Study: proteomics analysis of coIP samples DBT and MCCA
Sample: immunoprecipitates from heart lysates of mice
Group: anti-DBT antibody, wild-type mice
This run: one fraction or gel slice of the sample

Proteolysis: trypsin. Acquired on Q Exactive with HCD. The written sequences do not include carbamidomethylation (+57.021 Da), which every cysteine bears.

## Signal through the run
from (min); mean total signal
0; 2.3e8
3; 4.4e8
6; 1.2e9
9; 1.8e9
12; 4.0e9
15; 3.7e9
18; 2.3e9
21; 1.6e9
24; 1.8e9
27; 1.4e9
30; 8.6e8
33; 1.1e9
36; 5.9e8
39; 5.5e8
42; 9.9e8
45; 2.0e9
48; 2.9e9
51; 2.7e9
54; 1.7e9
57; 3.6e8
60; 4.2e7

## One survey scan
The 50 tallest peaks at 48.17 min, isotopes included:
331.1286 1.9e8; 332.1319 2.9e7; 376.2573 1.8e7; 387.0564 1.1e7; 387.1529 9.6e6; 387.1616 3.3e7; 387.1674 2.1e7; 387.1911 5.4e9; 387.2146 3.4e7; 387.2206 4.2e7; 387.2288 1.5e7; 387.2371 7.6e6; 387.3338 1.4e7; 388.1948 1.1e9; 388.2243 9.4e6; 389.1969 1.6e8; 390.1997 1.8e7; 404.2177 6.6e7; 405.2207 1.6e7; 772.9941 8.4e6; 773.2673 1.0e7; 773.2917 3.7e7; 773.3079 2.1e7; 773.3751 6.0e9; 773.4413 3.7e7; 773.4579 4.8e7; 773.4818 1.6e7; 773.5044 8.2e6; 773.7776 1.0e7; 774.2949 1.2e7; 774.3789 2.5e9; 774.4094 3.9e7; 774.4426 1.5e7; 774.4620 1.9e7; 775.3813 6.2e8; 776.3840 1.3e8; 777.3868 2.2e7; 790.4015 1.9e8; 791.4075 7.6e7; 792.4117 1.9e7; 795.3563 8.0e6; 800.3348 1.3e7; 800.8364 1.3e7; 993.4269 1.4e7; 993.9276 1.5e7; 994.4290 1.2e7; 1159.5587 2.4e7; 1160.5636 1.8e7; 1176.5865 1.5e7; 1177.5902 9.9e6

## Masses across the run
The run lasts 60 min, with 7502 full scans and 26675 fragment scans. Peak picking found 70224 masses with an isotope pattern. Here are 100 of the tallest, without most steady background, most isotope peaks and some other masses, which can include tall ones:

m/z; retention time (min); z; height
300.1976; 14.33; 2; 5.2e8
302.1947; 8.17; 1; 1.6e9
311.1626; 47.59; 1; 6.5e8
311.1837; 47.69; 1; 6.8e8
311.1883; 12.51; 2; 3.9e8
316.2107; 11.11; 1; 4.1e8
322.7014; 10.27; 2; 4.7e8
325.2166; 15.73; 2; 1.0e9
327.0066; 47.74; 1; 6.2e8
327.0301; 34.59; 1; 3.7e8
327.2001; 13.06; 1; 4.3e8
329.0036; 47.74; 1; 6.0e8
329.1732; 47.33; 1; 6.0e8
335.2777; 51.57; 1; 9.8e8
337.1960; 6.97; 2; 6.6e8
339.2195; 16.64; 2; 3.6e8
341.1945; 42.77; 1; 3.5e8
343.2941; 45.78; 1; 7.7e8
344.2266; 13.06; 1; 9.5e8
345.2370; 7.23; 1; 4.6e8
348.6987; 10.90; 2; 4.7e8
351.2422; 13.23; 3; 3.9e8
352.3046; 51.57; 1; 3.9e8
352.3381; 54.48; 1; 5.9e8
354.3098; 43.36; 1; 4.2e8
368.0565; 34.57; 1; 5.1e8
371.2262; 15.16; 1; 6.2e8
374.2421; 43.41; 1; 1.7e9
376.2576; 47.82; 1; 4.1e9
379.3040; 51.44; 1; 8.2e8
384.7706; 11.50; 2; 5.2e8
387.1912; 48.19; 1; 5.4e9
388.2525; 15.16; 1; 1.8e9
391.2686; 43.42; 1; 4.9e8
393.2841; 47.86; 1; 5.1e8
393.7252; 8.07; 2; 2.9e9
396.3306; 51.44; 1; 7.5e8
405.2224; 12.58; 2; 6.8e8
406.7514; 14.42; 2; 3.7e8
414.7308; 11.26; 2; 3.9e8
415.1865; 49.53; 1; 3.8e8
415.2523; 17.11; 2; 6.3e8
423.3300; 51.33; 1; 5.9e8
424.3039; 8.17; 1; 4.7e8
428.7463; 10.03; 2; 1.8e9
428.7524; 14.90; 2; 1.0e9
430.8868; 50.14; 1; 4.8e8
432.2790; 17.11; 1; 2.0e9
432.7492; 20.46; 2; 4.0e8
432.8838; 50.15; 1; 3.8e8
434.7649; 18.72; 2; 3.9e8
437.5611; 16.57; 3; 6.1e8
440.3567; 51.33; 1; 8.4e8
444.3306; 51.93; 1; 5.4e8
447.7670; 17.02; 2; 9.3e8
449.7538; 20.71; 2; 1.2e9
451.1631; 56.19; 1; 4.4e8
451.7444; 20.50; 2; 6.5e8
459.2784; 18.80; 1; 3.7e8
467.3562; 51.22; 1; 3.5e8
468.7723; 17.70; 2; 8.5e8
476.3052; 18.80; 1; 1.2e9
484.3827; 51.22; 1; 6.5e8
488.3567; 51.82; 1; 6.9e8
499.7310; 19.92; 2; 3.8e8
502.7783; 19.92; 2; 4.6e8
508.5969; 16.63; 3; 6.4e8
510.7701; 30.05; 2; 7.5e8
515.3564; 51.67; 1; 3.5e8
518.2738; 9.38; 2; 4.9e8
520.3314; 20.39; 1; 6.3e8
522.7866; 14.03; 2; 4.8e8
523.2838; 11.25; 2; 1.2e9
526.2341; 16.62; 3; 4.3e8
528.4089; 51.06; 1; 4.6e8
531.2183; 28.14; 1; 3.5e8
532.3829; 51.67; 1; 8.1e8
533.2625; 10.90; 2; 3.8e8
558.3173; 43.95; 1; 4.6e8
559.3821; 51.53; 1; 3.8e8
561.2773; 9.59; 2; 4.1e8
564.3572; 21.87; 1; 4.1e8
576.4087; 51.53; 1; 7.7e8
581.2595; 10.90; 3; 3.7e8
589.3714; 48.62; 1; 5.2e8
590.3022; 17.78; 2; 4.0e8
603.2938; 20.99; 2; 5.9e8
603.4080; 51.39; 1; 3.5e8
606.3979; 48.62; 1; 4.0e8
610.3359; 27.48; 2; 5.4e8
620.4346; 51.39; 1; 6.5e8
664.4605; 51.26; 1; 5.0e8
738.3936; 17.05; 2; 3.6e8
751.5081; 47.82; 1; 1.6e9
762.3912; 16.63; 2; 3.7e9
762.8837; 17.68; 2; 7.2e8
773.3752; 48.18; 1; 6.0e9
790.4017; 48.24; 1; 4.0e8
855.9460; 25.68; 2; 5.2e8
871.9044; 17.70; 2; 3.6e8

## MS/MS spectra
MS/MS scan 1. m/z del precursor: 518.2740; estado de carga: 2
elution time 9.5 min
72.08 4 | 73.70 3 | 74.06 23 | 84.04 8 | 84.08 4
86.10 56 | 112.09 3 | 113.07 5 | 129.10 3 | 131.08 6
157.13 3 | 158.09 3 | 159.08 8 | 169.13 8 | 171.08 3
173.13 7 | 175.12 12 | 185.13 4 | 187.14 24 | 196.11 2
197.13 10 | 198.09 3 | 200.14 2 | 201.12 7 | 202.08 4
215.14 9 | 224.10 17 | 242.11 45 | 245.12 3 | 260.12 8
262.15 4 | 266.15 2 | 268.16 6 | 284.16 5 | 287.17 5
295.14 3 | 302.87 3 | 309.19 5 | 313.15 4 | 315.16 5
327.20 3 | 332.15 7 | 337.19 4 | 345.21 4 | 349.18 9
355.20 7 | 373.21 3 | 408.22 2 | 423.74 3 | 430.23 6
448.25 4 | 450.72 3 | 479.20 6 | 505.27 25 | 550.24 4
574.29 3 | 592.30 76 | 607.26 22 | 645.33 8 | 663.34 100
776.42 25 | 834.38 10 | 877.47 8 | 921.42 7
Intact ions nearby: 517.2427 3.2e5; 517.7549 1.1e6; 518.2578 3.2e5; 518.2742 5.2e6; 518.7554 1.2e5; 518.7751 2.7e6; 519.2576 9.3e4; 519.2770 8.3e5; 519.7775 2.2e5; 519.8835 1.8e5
Identified fragments: 175.12: y(1) | 262.15: y(2) | 349.18: y(3) | 448.25: y(4) | 505.27: y(5) | 592.30: y(6) | 663.34: y(7) | 776.42: y(8) | 877.47: y(9) | 159.08: b(2) | 260.12: b(3) | 373.21: b(4) | 158.09: y(1)-NH3 | 245.12: y(2)-NH3 | 332.15: y(3)-NH3 | 574.29: y(6)-H2O | 645.33: y(7)-H2O | 242.11: b(3)-H2O | 355.20: b(4)-H2O | 131.08: a(2) | 345.21: a(4) | 157.13: internal LA-CO | 185.13: internal LA | 187.14: internal TL-CO | 197.13: internal TL-H2O | 215.14: internal TL | 72.08: V immonium | 74.06: T immonium | 86.10: L/I immonium | 112.09: R-NH3 immonium
Candidate: ASTLASGVSSR (confidence 99%)
Another precursor seems to contribute: LSGGLGAGSCR, 2+, precursor 517.75. Ions: 201.12: b(2) | 315.16: b(4) | 479.20: y(4) | 550.24: y(5) | 607.26: y(6) | 834.38: y(9) | 921.42: y(10)

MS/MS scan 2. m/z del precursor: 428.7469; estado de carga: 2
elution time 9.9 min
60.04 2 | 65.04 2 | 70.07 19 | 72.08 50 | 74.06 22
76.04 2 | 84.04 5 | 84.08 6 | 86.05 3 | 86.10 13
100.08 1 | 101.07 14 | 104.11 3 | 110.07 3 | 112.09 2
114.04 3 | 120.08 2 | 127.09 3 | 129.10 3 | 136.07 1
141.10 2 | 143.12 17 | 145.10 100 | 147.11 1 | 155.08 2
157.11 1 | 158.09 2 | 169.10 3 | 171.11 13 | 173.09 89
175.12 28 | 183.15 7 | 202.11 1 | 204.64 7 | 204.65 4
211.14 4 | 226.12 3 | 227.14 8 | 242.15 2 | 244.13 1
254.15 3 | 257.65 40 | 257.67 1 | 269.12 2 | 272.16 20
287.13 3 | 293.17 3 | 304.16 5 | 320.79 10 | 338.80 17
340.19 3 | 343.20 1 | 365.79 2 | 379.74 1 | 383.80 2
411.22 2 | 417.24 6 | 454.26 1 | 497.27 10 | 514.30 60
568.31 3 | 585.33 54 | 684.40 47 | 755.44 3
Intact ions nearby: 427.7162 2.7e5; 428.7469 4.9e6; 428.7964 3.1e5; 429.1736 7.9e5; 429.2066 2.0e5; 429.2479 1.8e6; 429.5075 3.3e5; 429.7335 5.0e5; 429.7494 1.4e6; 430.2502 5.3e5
Identified fragments: 175.12: y(1) | 304.16: y(2) | 417.24: y(3) | 514.30: y(4) | 257.65: y(4)^2+ | 585.33: y(5) | 293.17: y(5)^2+ | 684.40: y(6) | 755.44: y(7) | 173.09: b(2) | 272.16: b(3) | 343.20: b(4) | 157.11: y(1)-H2O | 158.09: y(1)-NH3 | 287.13: y(2)-NH3 | 497.27: y(4)-NH3 | 568.31: y(5)-NH3 | 155.08: b(2)-H2O | 254.15: b(3)-H2O | 74.06: a(1) | 145.10: a(2) | 141.10: internal AP-CO | 143.12: internal AV-CO | 169.10: internal AP | 171.11: internal AV | 183.15: internal PI-CO | 211.14: internal PI | 242.15: internal AVA | 340.19: internal PIE | 411.22: internal APIE | 70.07: P immonium | 72.08: V immonium | 84.04: E-H2O immonium | 86.10: L/I immonium | 112.09: R-NH3 immonium
Candidate: TAVAPIER (confidence 99%)
Protein: ADP/ATP translocase 1 (Slc25a4, P48962) (or a close relative)

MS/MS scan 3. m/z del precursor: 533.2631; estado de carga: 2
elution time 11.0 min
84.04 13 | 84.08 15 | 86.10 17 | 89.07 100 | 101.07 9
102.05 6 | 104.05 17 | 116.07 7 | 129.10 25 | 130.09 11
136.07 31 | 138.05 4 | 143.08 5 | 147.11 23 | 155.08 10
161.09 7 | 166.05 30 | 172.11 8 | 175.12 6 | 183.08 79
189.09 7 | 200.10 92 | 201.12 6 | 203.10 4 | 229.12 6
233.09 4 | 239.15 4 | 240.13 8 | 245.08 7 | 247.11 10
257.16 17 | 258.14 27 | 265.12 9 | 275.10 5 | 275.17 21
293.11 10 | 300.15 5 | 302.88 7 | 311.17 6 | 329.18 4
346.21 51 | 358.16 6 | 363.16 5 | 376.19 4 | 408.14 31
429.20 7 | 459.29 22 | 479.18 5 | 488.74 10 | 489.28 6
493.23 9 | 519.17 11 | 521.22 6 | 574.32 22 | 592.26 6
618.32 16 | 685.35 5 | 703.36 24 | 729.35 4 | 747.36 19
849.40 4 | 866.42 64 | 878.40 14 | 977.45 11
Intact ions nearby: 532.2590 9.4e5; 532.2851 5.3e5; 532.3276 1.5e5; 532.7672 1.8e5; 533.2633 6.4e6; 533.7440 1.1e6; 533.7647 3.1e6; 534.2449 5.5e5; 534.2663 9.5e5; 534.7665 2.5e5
Identified fragments: 147.11: y(1) | 275.17: y(2) | 346.21: y(3) | 459.29: y(4) | 574.32: y(5) | 703.36: y(6) | 866.42: y(7) | 200.10: b(2) | 363.16: b(3) | 129.10: y(1)-H2O | 130.09: y(1)-NH3 | 257.16: y(2)-H2O | 258.14: y(2)-NH3 | 329.18: y(3)-NH3 | 685.35: y(6)-H2O | 849.40: y(7)-NH3 | 977.45: y(8)-NH3 | 488.74: y(8)-H2O^2+ | 183.08: b(2)-NH3 | 172.11: a(2) | 201.12: internal DI-CO | 229.12: internal DI | 245.08: internal ED | 265.12: internal YE-CO | 275.10: internal YE-H2O | 293.11: internal YE | 300.15: internal DIA | 358.16: internal EDI | 408.14: internal YED | 429.20: internal EDIA | 521.22: internal YEDI | 84.04: E-H2O immonium | 84.08: K-NH3 immonium | 86.10: L/I immonium | 101.07: Q immonium | 102.05: E immonium | 136.07: Y immonium
Candidate: AQYEDIAQK (confidence 99%)
Protein: Keratin, type II cytoskeletal 1 (KRT1, P04264, Homo sapiens) (or a close relative), a common contaminant

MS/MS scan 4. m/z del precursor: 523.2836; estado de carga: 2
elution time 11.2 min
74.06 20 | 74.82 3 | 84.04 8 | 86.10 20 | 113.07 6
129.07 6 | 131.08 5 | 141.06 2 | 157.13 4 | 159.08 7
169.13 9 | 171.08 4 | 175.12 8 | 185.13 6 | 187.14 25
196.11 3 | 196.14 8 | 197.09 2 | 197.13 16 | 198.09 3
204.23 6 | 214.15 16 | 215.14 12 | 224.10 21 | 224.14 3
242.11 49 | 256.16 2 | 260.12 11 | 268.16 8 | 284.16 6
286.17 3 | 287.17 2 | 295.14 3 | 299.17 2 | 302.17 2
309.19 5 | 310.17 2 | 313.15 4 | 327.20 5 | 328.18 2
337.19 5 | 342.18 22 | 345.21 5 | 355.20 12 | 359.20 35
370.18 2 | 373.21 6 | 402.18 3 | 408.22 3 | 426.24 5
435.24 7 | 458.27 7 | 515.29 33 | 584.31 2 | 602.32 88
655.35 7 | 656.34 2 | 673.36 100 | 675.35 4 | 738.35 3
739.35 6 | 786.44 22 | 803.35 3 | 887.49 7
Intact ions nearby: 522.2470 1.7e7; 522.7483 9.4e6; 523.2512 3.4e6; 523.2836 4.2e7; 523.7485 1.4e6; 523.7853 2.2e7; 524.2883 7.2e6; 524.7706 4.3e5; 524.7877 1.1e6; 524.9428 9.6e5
Identified fragments: 175.12: y(1) | 359.20: y(3) | 458.27: y(4) | 515.29: y(5) | 602.32: y(6) | 673.36: y(7) | 337.19: y(7)^2+ | 786.44: y(8) | 887.49: y(9) | 159.08: b(2) | 260.12: b(3) | 373.21: b(4) | 342.18: y(3)-NH3 | 584.31: y(6)-H2O | 655.35: y(7)-H2O | 328.18: y(7)-H2O^2+ | 435.24: y(9)-H2O^2+ | 141.06: b(2)-H2O | 242.11: b(3)-H2O | 355.20: b(4)-H2O | 426.24: b(5)-H2O | 131.08: a(2) | 345.21: a(4) | 157.13: internal LA-CO | 169.13: internal VP-CO | 185.13: internal LA | 187.14: internal TL-CO | 197.13: internal VP | 215.14: internal TL | 268.16: internal TLA-H2O | 284.16: internal VPS | 286.17: internal TLA | 302.17: internal STL | 74.06: T immonium | 86.10: L/I immonium
Candidate: ASTLASGVPSR (confidence 99%)

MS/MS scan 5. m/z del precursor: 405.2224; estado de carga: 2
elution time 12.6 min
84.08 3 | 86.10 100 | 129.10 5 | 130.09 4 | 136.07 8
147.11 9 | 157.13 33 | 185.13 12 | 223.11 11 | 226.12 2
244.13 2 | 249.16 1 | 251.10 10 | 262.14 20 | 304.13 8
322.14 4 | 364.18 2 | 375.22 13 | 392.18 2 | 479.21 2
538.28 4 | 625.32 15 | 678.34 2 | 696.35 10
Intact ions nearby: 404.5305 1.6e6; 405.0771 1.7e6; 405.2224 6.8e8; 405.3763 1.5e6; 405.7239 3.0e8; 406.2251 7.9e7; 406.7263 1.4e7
Identified fragments: 147.11: y(1) | 262.14: y(2) | 375.22: y(3) | 538.28: y(4) | 625.32: y(5) | 696.35: y(6) | 185.13: b(2) | 129.10: y(1)-H2O | 130.09: y(1)-NH3 | 244.13: y(2)-H2O | 678.34: y(6)-H2O | 157.13: a(2) | 223.11: internal SY-CO | 251.10: internal SY | 304.13: internal ASY-H2O | 322.14: internal ASY | 364.18: internal SYL | 392.18: internal YLD | 479.21: internal SYLD | 84.08: K-NH3 immonium | 86.10: L/I immonium | 136.07: Y immonium
Candidate: LASYLDK (confidence 99%)
Protein: Keratin, type I cytoskeletal 9 (KRT9, P35527, Homo sapiens) (or a close relative), a common contaminant

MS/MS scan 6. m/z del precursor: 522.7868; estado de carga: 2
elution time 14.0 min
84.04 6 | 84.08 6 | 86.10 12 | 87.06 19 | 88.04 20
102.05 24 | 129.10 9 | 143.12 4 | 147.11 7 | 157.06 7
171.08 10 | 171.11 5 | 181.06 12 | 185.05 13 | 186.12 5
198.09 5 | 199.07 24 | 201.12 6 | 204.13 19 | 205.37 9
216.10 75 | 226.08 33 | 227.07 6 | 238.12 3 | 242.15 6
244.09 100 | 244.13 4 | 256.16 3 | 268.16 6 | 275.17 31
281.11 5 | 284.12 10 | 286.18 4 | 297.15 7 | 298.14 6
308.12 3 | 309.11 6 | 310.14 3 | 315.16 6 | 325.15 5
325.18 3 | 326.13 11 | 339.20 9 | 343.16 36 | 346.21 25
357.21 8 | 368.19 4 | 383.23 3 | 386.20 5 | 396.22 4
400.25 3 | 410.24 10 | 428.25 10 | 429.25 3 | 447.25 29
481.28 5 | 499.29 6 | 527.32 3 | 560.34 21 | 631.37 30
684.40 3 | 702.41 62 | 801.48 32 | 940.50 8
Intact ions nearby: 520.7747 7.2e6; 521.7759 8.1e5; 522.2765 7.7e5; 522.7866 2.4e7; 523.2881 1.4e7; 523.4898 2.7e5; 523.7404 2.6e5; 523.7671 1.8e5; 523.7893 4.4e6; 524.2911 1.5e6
Identified fragments: 147.11: y(1) | 204.13: y(2) | 275.17: y(3) | 346.21: y(4) | 447.25: y(5) | 560.34: y(6) | 631.37: y(7) | 702.41: y(8) | 801.48: y(9) | 244.09: b(2) | 343.16: b(3) | 129.10: y(1)-H2O | 186.12: y(2)-H2O | 429.25: y(5)-H2O | 684.40: y(8)-H2O | 226.08: b(2)-H2O | 227.07: b(2)-NH3 | 325.15: b(3)-H2O | 326.13: b(3)-NH3 | 87.06: a(1) | 216.10: a(2) | 315.16: a(3) | 143.12: internal VA-CO | 171.11: internal VA | 242.15: internal VAA | 244.13: internal TAA | 256.16: internal AAL | 268.16: internal ALT-H2O | 286.18: internal ALT | 357.21: internal AALT | 84.04: E-H2O immonium | 84.08: K-NH3 immonium | 86.10: L/I immonium | 102.05: E immonium
Candidate: NEVAALTAAGK (confidence 99%)
Protein: ATP synthase F(1) complex subunit gamma, mitochondrial (Atp5f1c, Q91VR2)

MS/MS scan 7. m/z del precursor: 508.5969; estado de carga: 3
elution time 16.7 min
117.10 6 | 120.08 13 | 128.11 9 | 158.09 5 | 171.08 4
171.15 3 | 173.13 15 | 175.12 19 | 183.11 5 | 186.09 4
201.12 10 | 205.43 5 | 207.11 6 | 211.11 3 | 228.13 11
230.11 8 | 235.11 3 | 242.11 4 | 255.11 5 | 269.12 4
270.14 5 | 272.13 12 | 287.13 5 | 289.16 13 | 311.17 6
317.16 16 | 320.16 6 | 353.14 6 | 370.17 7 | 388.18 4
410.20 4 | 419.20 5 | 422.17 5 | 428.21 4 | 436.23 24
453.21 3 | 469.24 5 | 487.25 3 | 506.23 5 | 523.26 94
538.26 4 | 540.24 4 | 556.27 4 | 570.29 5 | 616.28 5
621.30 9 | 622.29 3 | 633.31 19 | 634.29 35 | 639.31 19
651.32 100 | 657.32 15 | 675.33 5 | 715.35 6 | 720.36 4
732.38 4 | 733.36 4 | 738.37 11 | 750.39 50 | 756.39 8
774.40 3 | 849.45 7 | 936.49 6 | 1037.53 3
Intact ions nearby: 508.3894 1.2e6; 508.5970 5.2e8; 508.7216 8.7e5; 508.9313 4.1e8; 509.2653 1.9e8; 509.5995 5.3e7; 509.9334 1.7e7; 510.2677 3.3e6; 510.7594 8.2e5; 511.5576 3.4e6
Identified fragments: 175.12: y(1) | 289.16: y(2) | 436.23: y(3) | 523.26: y(4) | 651.32: y(5) | 750.39: y(6) | 849.45: y(7) | 936.49: y(8) | 1037.53: y(9) | 201.12: b(2) | 487.25: b(5) | 675.33: b(7) | 774.40: b(8) | 158.09: y(1)-NH3 | 272.13: y(2)-NH3 | 419.20: y(3)-NH3 | 506.23: y(4)-NH3 | 633.31: y(5)-H2O | 634.29: y(5)-NH3 | 317.16: y(5)-H2O^2+ | 732.38: y(6)-H2O | 733.36: y(6)-NH3 | 183.11: b(2)-H2O | 311.17: b(3)-H2O | 469.24: b(5)-H2O | 570.29: b(6)-H2O | 657.32: b(7)-H2O | 756.39: b(8)-H2O | 173.13: a(2) | 186.09: internal QG | 207.11: internal SF-CO | 228.13: internal VQ | 230.11: internal TQ | 235.11: internal SF | 269.12: internal TQG-H2O | 287.13: internal TQG | 388.18: internal TQGT | 120.08: F immonium
Candidate: VTQGTTSVVQSFNR (confidence 99%)

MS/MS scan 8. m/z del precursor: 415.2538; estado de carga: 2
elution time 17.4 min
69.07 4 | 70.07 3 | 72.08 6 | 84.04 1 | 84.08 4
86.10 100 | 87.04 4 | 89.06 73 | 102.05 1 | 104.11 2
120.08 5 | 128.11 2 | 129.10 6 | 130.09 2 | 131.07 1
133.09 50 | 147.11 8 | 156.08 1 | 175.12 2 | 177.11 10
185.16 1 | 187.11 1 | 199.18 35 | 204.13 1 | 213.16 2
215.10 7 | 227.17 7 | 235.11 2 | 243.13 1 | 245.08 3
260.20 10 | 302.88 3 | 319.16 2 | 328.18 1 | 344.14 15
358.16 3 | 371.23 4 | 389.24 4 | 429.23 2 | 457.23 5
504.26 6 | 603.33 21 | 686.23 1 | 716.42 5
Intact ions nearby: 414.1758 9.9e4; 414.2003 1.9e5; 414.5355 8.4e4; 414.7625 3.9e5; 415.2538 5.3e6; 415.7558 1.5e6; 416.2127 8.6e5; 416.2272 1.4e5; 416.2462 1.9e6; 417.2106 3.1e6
Identified fragments: 147.11: y(1) | 260.20: y(2) | 389.24: y(3) | 504.26: y(4) | 603.33: y(5) | 716.42: y(6) | 227.17: b(2) | 129.10: y(1)-H2O | 130.09: y(1)-NH3 | 371.23: y(3)-H2O | 199.18: a(2) | 185.16: internal IV-CO | 187.11: internal VD-CO | 213.16: internal IV | 215.10: internal VD | 243.13: internal EL | 245.08: internal DE | 328.18: internal IVD | 344.14: internal VDE | 358.16: internal DEL | 457.23: internal IVDE | 72.08: V immonium | 84.04: E-H2O immonium | 84.08: K-NH3 immonium | 86.10: L/I immonium | 102.05: E immonium
Candidate: IIVDELK (confidence 99%)
Protein: Small ribosomal subunit protein RACK1 (Rack1, P68040) (or a close relative)

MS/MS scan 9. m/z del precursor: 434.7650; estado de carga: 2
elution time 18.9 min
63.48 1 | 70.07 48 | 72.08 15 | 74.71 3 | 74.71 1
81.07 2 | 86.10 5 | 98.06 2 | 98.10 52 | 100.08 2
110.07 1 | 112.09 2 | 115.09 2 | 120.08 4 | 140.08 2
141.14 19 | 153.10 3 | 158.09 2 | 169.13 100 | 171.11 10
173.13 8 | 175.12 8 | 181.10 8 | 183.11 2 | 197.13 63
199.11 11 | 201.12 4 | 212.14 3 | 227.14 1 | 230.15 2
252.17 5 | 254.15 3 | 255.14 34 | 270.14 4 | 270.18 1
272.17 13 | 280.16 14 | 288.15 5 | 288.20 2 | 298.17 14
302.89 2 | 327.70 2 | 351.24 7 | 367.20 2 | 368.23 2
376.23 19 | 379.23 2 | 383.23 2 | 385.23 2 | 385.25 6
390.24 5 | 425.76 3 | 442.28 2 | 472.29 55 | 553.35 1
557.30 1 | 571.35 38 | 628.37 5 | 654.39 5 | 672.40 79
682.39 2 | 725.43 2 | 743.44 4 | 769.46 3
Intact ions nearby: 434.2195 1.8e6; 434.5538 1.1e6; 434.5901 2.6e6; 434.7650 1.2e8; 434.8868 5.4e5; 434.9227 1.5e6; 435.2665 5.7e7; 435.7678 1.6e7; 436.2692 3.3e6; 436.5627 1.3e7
Identified fragments: 175.12: y(1) | 272.17: y(2) | 385.25: y(3) | 472.29: y(4) | 571.35: y(5) | 672.40: y(6) | 743.44: y(7) | 197.13: b(2) | 298.17: b(3) | 158.09: y(1)-NH3 | 255.14: y(2)-NH3 | 368.23: y(3)-NH3 | 553.35: y(5)-H2O | 654.39: y(6)-H2O | 327.70: y(6)-H2O^2+ | 725.43: y(7)-H2O | 280.16: b(3)-H2O | 379.23: b(4)-H2O | 98.10: a(1) | 169.13: a(2) | 270.18: a(3) | 425.76: precursor-H2O^2+ | 173.13: internal TV-CO | 183.11: internal TV-H2O | 201.12: internal TV | 270.14: internal TVS-H2O | 288.15: internal TVS | 70.07: P immonium | 72.08: V immonium | 86.10: L/I immonium | 112.09: R-NH3 immonium
Candidate: [Delta:H(2)C(2)]-VATVSLPR (confidence 85%)
Protein: Trypsin (P00761, Sus scrofa), a common contaminant

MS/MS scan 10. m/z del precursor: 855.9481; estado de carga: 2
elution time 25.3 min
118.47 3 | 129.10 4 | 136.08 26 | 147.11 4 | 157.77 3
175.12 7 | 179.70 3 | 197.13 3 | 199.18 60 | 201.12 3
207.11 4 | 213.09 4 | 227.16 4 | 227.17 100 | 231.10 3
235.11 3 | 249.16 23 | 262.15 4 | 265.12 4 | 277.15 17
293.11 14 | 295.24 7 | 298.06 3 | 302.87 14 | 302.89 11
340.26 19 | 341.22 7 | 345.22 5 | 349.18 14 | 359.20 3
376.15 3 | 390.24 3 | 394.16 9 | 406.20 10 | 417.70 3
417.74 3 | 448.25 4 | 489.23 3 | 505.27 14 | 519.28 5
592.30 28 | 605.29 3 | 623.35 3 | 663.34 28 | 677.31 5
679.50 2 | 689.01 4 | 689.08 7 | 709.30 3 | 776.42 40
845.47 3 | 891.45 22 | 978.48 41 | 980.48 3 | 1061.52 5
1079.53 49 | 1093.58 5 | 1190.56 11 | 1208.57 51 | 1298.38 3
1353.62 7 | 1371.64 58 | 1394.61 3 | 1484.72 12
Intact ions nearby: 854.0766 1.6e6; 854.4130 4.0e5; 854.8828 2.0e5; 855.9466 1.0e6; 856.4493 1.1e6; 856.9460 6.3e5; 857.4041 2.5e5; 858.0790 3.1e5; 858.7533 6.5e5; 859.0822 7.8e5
Identified fragments: 175.12: y(1) | 262.15: y(2) | 349.18: y(3) | 448.25: y(4) | 505.27: y(5) | 592.30: y(6) | 1208.57: y(12) | 1371.64: y(13) | 1484.72: y(14) | 227.17: b(2) | 340.26: b(3) | 1190.56: y(12)-H2O | 1353.62: y(13)-H2O | 677.31: y(13)-H2O^2+ | 199.18: a(2) | 249.16: internal IY-CO | 277.15: internal IY | 390.24: internal LIY | 136.08: Y immonium
Candidate: LLIYSTSNLNSGVSSR (confidence 75%)

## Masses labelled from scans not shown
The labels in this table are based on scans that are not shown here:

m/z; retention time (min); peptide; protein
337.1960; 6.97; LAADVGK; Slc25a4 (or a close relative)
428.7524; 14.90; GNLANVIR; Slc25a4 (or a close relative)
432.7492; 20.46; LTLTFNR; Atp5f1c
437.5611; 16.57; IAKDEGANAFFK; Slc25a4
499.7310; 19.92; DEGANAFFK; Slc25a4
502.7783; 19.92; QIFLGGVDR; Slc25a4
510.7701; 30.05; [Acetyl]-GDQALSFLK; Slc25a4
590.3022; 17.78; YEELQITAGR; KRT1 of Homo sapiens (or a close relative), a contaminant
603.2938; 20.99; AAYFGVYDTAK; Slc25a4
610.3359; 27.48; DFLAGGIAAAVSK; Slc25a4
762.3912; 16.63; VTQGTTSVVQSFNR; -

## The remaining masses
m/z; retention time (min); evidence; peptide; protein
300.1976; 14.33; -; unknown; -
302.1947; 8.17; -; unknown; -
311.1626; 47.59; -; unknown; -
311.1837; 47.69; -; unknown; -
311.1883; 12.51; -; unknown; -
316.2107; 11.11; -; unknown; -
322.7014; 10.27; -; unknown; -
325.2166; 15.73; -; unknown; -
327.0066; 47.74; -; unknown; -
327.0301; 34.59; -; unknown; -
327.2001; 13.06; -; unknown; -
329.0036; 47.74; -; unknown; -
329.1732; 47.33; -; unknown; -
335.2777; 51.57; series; probably a PEG-type polymer or detergent, in a series 44.026 Da apart in neutral mass; -
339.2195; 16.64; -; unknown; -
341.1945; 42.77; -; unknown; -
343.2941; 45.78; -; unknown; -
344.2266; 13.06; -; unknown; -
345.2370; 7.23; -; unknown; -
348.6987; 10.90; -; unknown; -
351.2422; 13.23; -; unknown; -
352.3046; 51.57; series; probably a PEG-type polymer or detergent, in a series 44.026 Da apart in neutral mass; -
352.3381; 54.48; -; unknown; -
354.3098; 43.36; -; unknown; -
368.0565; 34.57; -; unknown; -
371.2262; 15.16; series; probably a PEG-type polymer or detergent, in a series 44.026 Da apart in neutral mass; -
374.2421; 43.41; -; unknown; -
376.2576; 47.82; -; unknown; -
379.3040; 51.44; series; probably a PEG-type polymer or detergent, in a series 44.026 Da apart in neutral mass; -
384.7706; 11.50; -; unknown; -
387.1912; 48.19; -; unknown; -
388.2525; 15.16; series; probably a PEG-type polymer or detergent, in a series 44.026 Da apart in neutral mass; -
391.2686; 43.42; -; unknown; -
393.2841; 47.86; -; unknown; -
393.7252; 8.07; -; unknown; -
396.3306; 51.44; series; probably a PEG-type polymer or detergent, in a series 44.026 Da apart in neutral mass; -
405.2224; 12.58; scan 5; LASYLDK; KRT9 of Homo sapiens (or a close relative), a contaminant
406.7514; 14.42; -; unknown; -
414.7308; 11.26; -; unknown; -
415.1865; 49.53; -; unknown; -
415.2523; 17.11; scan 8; IIVDELK; Rack1 (or a close relative)
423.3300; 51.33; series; probably a PEG-type polymer or detergent, in a series 44.026 Da apart in neutral mass; -
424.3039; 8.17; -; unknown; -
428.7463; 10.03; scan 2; TAVAPIER; Slc25a4 (or a close relative)
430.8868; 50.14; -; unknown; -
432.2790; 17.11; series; probably a PEG-type polymer or detergent, in a series 44.026 Da apart in neutral mass; -
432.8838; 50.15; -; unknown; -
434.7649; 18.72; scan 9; [Delta:H(2)C(2)]-VATVSLPR; Trypsin (P00761) of Sus scrofa, a contaminant
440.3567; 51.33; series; probably a PEG-type polymer or detergent, in a series 44.026 Da apart in neutral mass; -
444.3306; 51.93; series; probably a PEG-type polymer or detergent, in a series 44.026 Da apart in neutral mass; -
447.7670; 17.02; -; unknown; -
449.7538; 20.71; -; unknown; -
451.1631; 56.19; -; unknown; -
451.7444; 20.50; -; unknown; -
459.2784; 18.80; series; probably a PEG-type polymer or detergent, in a series 44.026 Da apart in neutral mass; -
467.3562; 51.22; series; probably a PEG-type polymer or detergent, in a series 44.026 Da apart in neutral mass; -
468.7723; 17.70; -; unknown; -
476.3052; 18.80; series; probably a PEG-type polymer or detergent, in a series 44.026 Da apart in neutral mass; -
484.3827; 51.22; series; probably a PEG-type polymer or detergent, in a series 44.026 Da apart in neutral mass; -
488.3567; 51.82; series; probably a PEG-type polymer or detergent, in a series 44.026 Da apart in neutral mass; -
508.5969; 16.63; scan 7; VTQGTTSVVQSFNR; -
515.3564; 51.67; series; probably a PEG-type polymer or detergent, in a series 44.026 Da apart in neutral mass; -
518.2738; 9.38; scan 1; ASTLASGVSSR; -
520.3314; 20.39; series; probably a PEG-type polymer or detergent, in a series 44.026 Da apart in neutral mass; -
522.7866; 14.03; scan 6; NEVAALTAAGK; Atp5f1c
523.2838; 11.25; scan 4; ASTLASGVPSR; -
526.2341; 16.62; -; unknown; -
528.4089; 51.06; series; probably a PEG-type polymer or detergent, in a series 44.026 Da apart in neutral mass; -
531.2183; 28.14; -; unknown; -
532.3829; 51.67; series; probably a PEG-type polymer or detergent, in a series 44.026 Da apart in neutral mass; -
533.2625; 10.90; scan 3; AQYEDIAQK; KRT1 of Homo sapiens (or a close relative), a contaminant
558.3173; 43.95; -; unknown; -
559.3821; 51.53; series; probably a PEG-type polymer or detergent, in a series 44.026 Da apart in neutral mass; -
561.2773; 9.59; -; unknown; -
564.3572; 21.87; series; probably a PEG-type polymer or detergent, in a series 44.026 Da apart in neutral mass; -
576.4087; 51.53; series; probably a PEG-type polymer or detergent, in a series 44.026 Da apart in neutral mass; -
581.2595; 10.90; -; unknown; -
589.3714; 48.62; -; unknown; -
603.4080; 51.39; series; probably a PEG-type polymer or detergent, in a series 44.026 Da apart in neutral mass; -
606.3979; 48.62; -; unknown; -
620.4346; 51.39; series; probably a PEG-type polymer or detergent, in a series 44.026 Da apart in neutral mass; -
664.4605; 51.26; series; probably a PEG-type polymer or detergent, in a series 44.026 Da apart in neutral mass; -
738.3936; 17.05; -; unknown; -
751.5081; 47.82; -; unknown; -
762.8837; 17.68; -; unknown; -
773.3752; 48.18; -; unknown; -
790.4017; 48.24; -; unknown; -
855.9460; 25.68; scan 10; LLIYSTSNLNSGVSSR (uncertain); -
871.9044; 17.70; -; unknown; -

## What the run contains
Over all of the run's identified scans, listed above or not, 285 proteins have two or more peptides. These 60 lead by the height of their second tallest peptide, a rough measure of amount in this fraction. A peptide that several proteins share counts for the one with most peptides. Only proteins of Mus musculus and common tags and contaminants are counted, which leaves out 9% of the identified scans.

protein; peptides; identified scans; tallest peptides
ADP/ATP translocase 1 (Slc25a4, P48962); 36; 208; 1.8e9 1.4e9 1.0e9
ATP synthase F(1) complex subunit gamma, mitochondrial (Atp5f1c, Q91VR2); 21; 86; 4.8e8 4.0e8 3.6e8
Keratin, type II cytoskeletal 1 (KRT1, P04264, Homo sapiens), a common contaminant; 53; 205; 4.0e8 3.8e8 3.3e8
Keratin, type I cytoskeletal 10 (KRT10, P13645, Homo sapiens), a common contaminant; 40; 137; 3.3e8 2.8e8 2.8e8
Keratin, type I cytoskeletal 9 (KRT9, P35527, Homo sapiens), a common contaminant; 39; 102; 6.8e8 2.3e8 1.1e8
Keratin, type II cytoskeletal 2 epidermal (KRT2, P35908, Homo sapiens), a common contaminant; 41; 94; 2.0e8 1.7e8 1.5e8
Solute carrier family 25 member 3 (Slc25a3, Q8VEM8); 16; 48; 2.0e8 1.6e8 8.3e7
Albumin (ALB, P02769, Bos taurus), a common contaminant; 34; 63; 1.3e8 1.2e8 1.0e8
Electron transfer flavoprotein subunit alpha, mitochondrial (Etfa, Q99LC5); 22; 62; 2.5e8 1.2e8 1.2e8
Lipoamide acyltransferase component of branched-chain alpha-keto acid dehydrogenase complex, mitochondrial (Dbt, P53395); 30; 106; 1.2e8 1.1e8 1.0e8
Immunoglobulin G-binding protein G (spg, P06654, Streptococcus sp.), a common contaminant; 20; 54; 2.1e8 8.6e7 6.2e7
Glyceraldehyde-3-phosphate dehydrogenase (Gapdh, P16858); 18; 37; 1.0e8 8.2e7 5.7e7
Trypsin (P00761, Sus scrofa), a common contaminant; 10; 71; 4.7e9 7.6e7 2.4e7
Electron transfer flavoprotein subunit beta (Etfb, Q9DCW4); 16; 39; 8.2e7 7.0e7 5.2e7
Cytochrome b-c1 complex subunit Rieske, mitochondrial (Uqcrfs1, Q9CR68); 11; 26; 9.1e7 6.7e7 6.3e7
Enoyl-CoA delta isomerase 1, mitochondrial (Eci1, P42125); 13; 49; 1.3e8 6.6e7 6.5e7
ADP/ATP translocase 2 (Slc25a5, P51881); 10; 21; 8.5e7 5.7e7 5.5e7
3-hydroxyacyl-CoA dehydrogenase type-2 (Hsd17b10, O08756); 15; 35; 1.5e8 5.6e7 5.5e7
Myosin light chain 3 (Myl3, P09542); 12; 26; 6.8e7 5.1e7 3.1e7
Mitochondrial carnitine/acylcarnitine carrier protein (Slc25a20, Q9Z2Z6); 15; 23; 4.6e7 4.3e7 4.2e7
Glutamine amidotransferase-like class 1 domain-containing protein 3, mitochondrial (Gatd3, Q9D172); 8; 14; 4.4e7 4.3e7 6.4e6
Keratin, type I cytoskeletal 16 (KRT16, P08779, Homo sapiens), a common contaminant; 24; 39; 4.8e7 4.2e7 3.0e7
D-beta-hydroxybutyrate dehydrogenase, mitochondrial (Bdh1, Q80XN0); 16; 36; 6.3e7 4.2e7 2.9e7
Mitochondrial 2-oxoglutarate/malate carrier protein (Slc25a11, Q9CR62); 18; 47; 1.1e8 3.9e7 3.3e7
Malate dehydrogenase, mitochondrial (Mdh2, P08249); 16; 36; 5.7e7 3.9e7 2.3e7
ENSMUSG00000076577 protein (Igkv8-30, Q52L64); 24; 48; 1.7e8 3.7e7 3.1e7
Keratin, type II cytoskeletal 5 (KRT5, P13647, Homo sapiens), a common contaminant; 29; 37; 3.8e7 3.7e7 2.9e7
L-lactate dehydrogenase B chain (Ldhb, P16125); 13; 22; 4.0e7 3.1e7 2.4e7
Protein NipSnap homolog 2 (Nipsnap2, O55126); 9; 19; 4.1e7 3.0e7 2.4e7
Succinate--CoA ligase [ADP/GDP-forming] subunit alpha, mitochondrial (Suclg1, Q9WUM5); 12; 31; 3.8e7 2.9e7 2.6e7
MICOS complex subunit Mic19 (Chchd3, Q9CRB9); 8; 9; 3.0e7 2.5e7 7.8e6
Triosephosphate isomerase (Tpi1, P17751); 15; 19; 2.4e7 2.4e7 1.8e7
Malate dehydrogenase, cytoplasmic (Mdh1, P14152); 10; 16; 1.2e8 2.3e7 2.3e7
Small ribosomal subunit protein mS34 (Mrps34, Q9JIK9); 11; 15; 2.5e7 2.1e7 1.4e7
ATP synthase peripheral stalk subunit b, mitochondrial (Atp5pb, Q9CQQ7); 10; 13; 4.2e7 2.0e7 1.3e7
Enoyl-CoA hydratase, mitochondrial (Echs1, Q8BH95); 10; 18; 4.3e7 1.9e7 1.4e7
Non-selective voltage-gated ion channel VDAC1 (Vdac1, Q60932); 11; 13; 2.2e7 1.9e7 8.4e6
Four and a half LIM domains protein 2 (Fhl2, O70433); 10; 13; 2.3e7 1.9e7 4.7e6
Succinate dehydrogenase [ubiquinone] iron-sulfur subunit, mitochondrial (Sdhb, Q9CQA3); 13; 24; 1.8e7 1.8e7 1.5e7
GTP-binding nuclear protein Ran (Ran, P62827); 9; 12; 3.6e7 1.7e7 1.6e7
Titin (Ttn, A2ASS6); 2; 2; 6.4e7 1.7e7
Keratin, type II cytoskeletal 6A (KRT6A, P02538, Homo sapiens), a common contaminant; 17; 20; 2.1e7 1.6e7 1.4e7
Heat shock protein beta-1 (Hspb1, P14602); 11; 18; 1.6e7 1.6e7 1.4e7
Keratin, type I cytoskeletal 14 (KRT14, P02533, Homo sapiens), a common contaminant; 9; 14; 3.8e7 1.5e7 1.1e7
Large ribosomal subunit protein eL19 (Rpl19, P84099); 6; 6; 1.6e7 1.4e7 7.8e6
Complement C1q subcomponent subunit B (C1qb, P14106); 4; 6; 3.7e7 1.4e7 1.4e7
Small ribosomal subunit protein uS3 (Rps3, P62908); 14; 18; 1.8e7 1.3e7 7.9e6
Myozenin-2 (Myoz2, Q9JJW5); 10; 13; 2.7e7 1.3e7 8.7e6
Pyruvate dehydrogenase E1 component subunit beta, mitochondrial (Pdhb, Q9D051); 11; 17; 1.3e7 1.2e7 8.0e6
Protein-L-isoaspartate(D-aspartate) O-methyltransferase (Pcmt1, P23506); 9; 13; 1.3e7 1.2e7 1.1e7
Small ribosomal subunit protein eS4 (Rps4x, P62702); 10; 12; 1.9e7 1.2e7 9.7e6
Heterogeneous nuclear ribonucleoprotein H3 (Hnrnph3, D3Z3N4); 6; 7; 2.4e7 1.2e7 1.9e6
ATP synthase F(1) complex subunit alpha, mitochondrial (Atp5f1a, Q03265); 15; 16; 1.2e7 1.1e7 8.8e6
Heterogeneous nuclear ribonucleoproteins A2/B1 (Hnrnpa2b1, O88569); 11; 16; 1.8e7 1.1e7 1.0e7
Non-selective voltage-gated ion channel VDAC2 (Vdac2, Q60930); 7; 8; 1.3e7 1.1e7 1.0e7
Beta-casein (CSN2, P02666, Bos taurus), a common contaminant; 3; 3; 1.3e7 1.1e7 2.1e6
Heterogeneous nuclear ribonucleoprotein A0 (Hnrnpa0, Q9CX86); 7; 12; 3.1e7 1.0e7 7.3e6
2,4-dienoyl-CoA reductase [(3E)-enoyl-CoA-producing], mitochondrial (Decr1, Q9CQ62); 6; 7; 1.2e7 1.0e7 5.4e6
Alpha-crystallin B chain (Cryab, P23927); 6; 7; 1.3e7 1.0e7 7.9e6
Ubiquinone biosynthesis O-methyltransferase, mitochondrial (Coq3, Q8BMS4); 8; 13; 1.1e7 9.3e6 7.1e6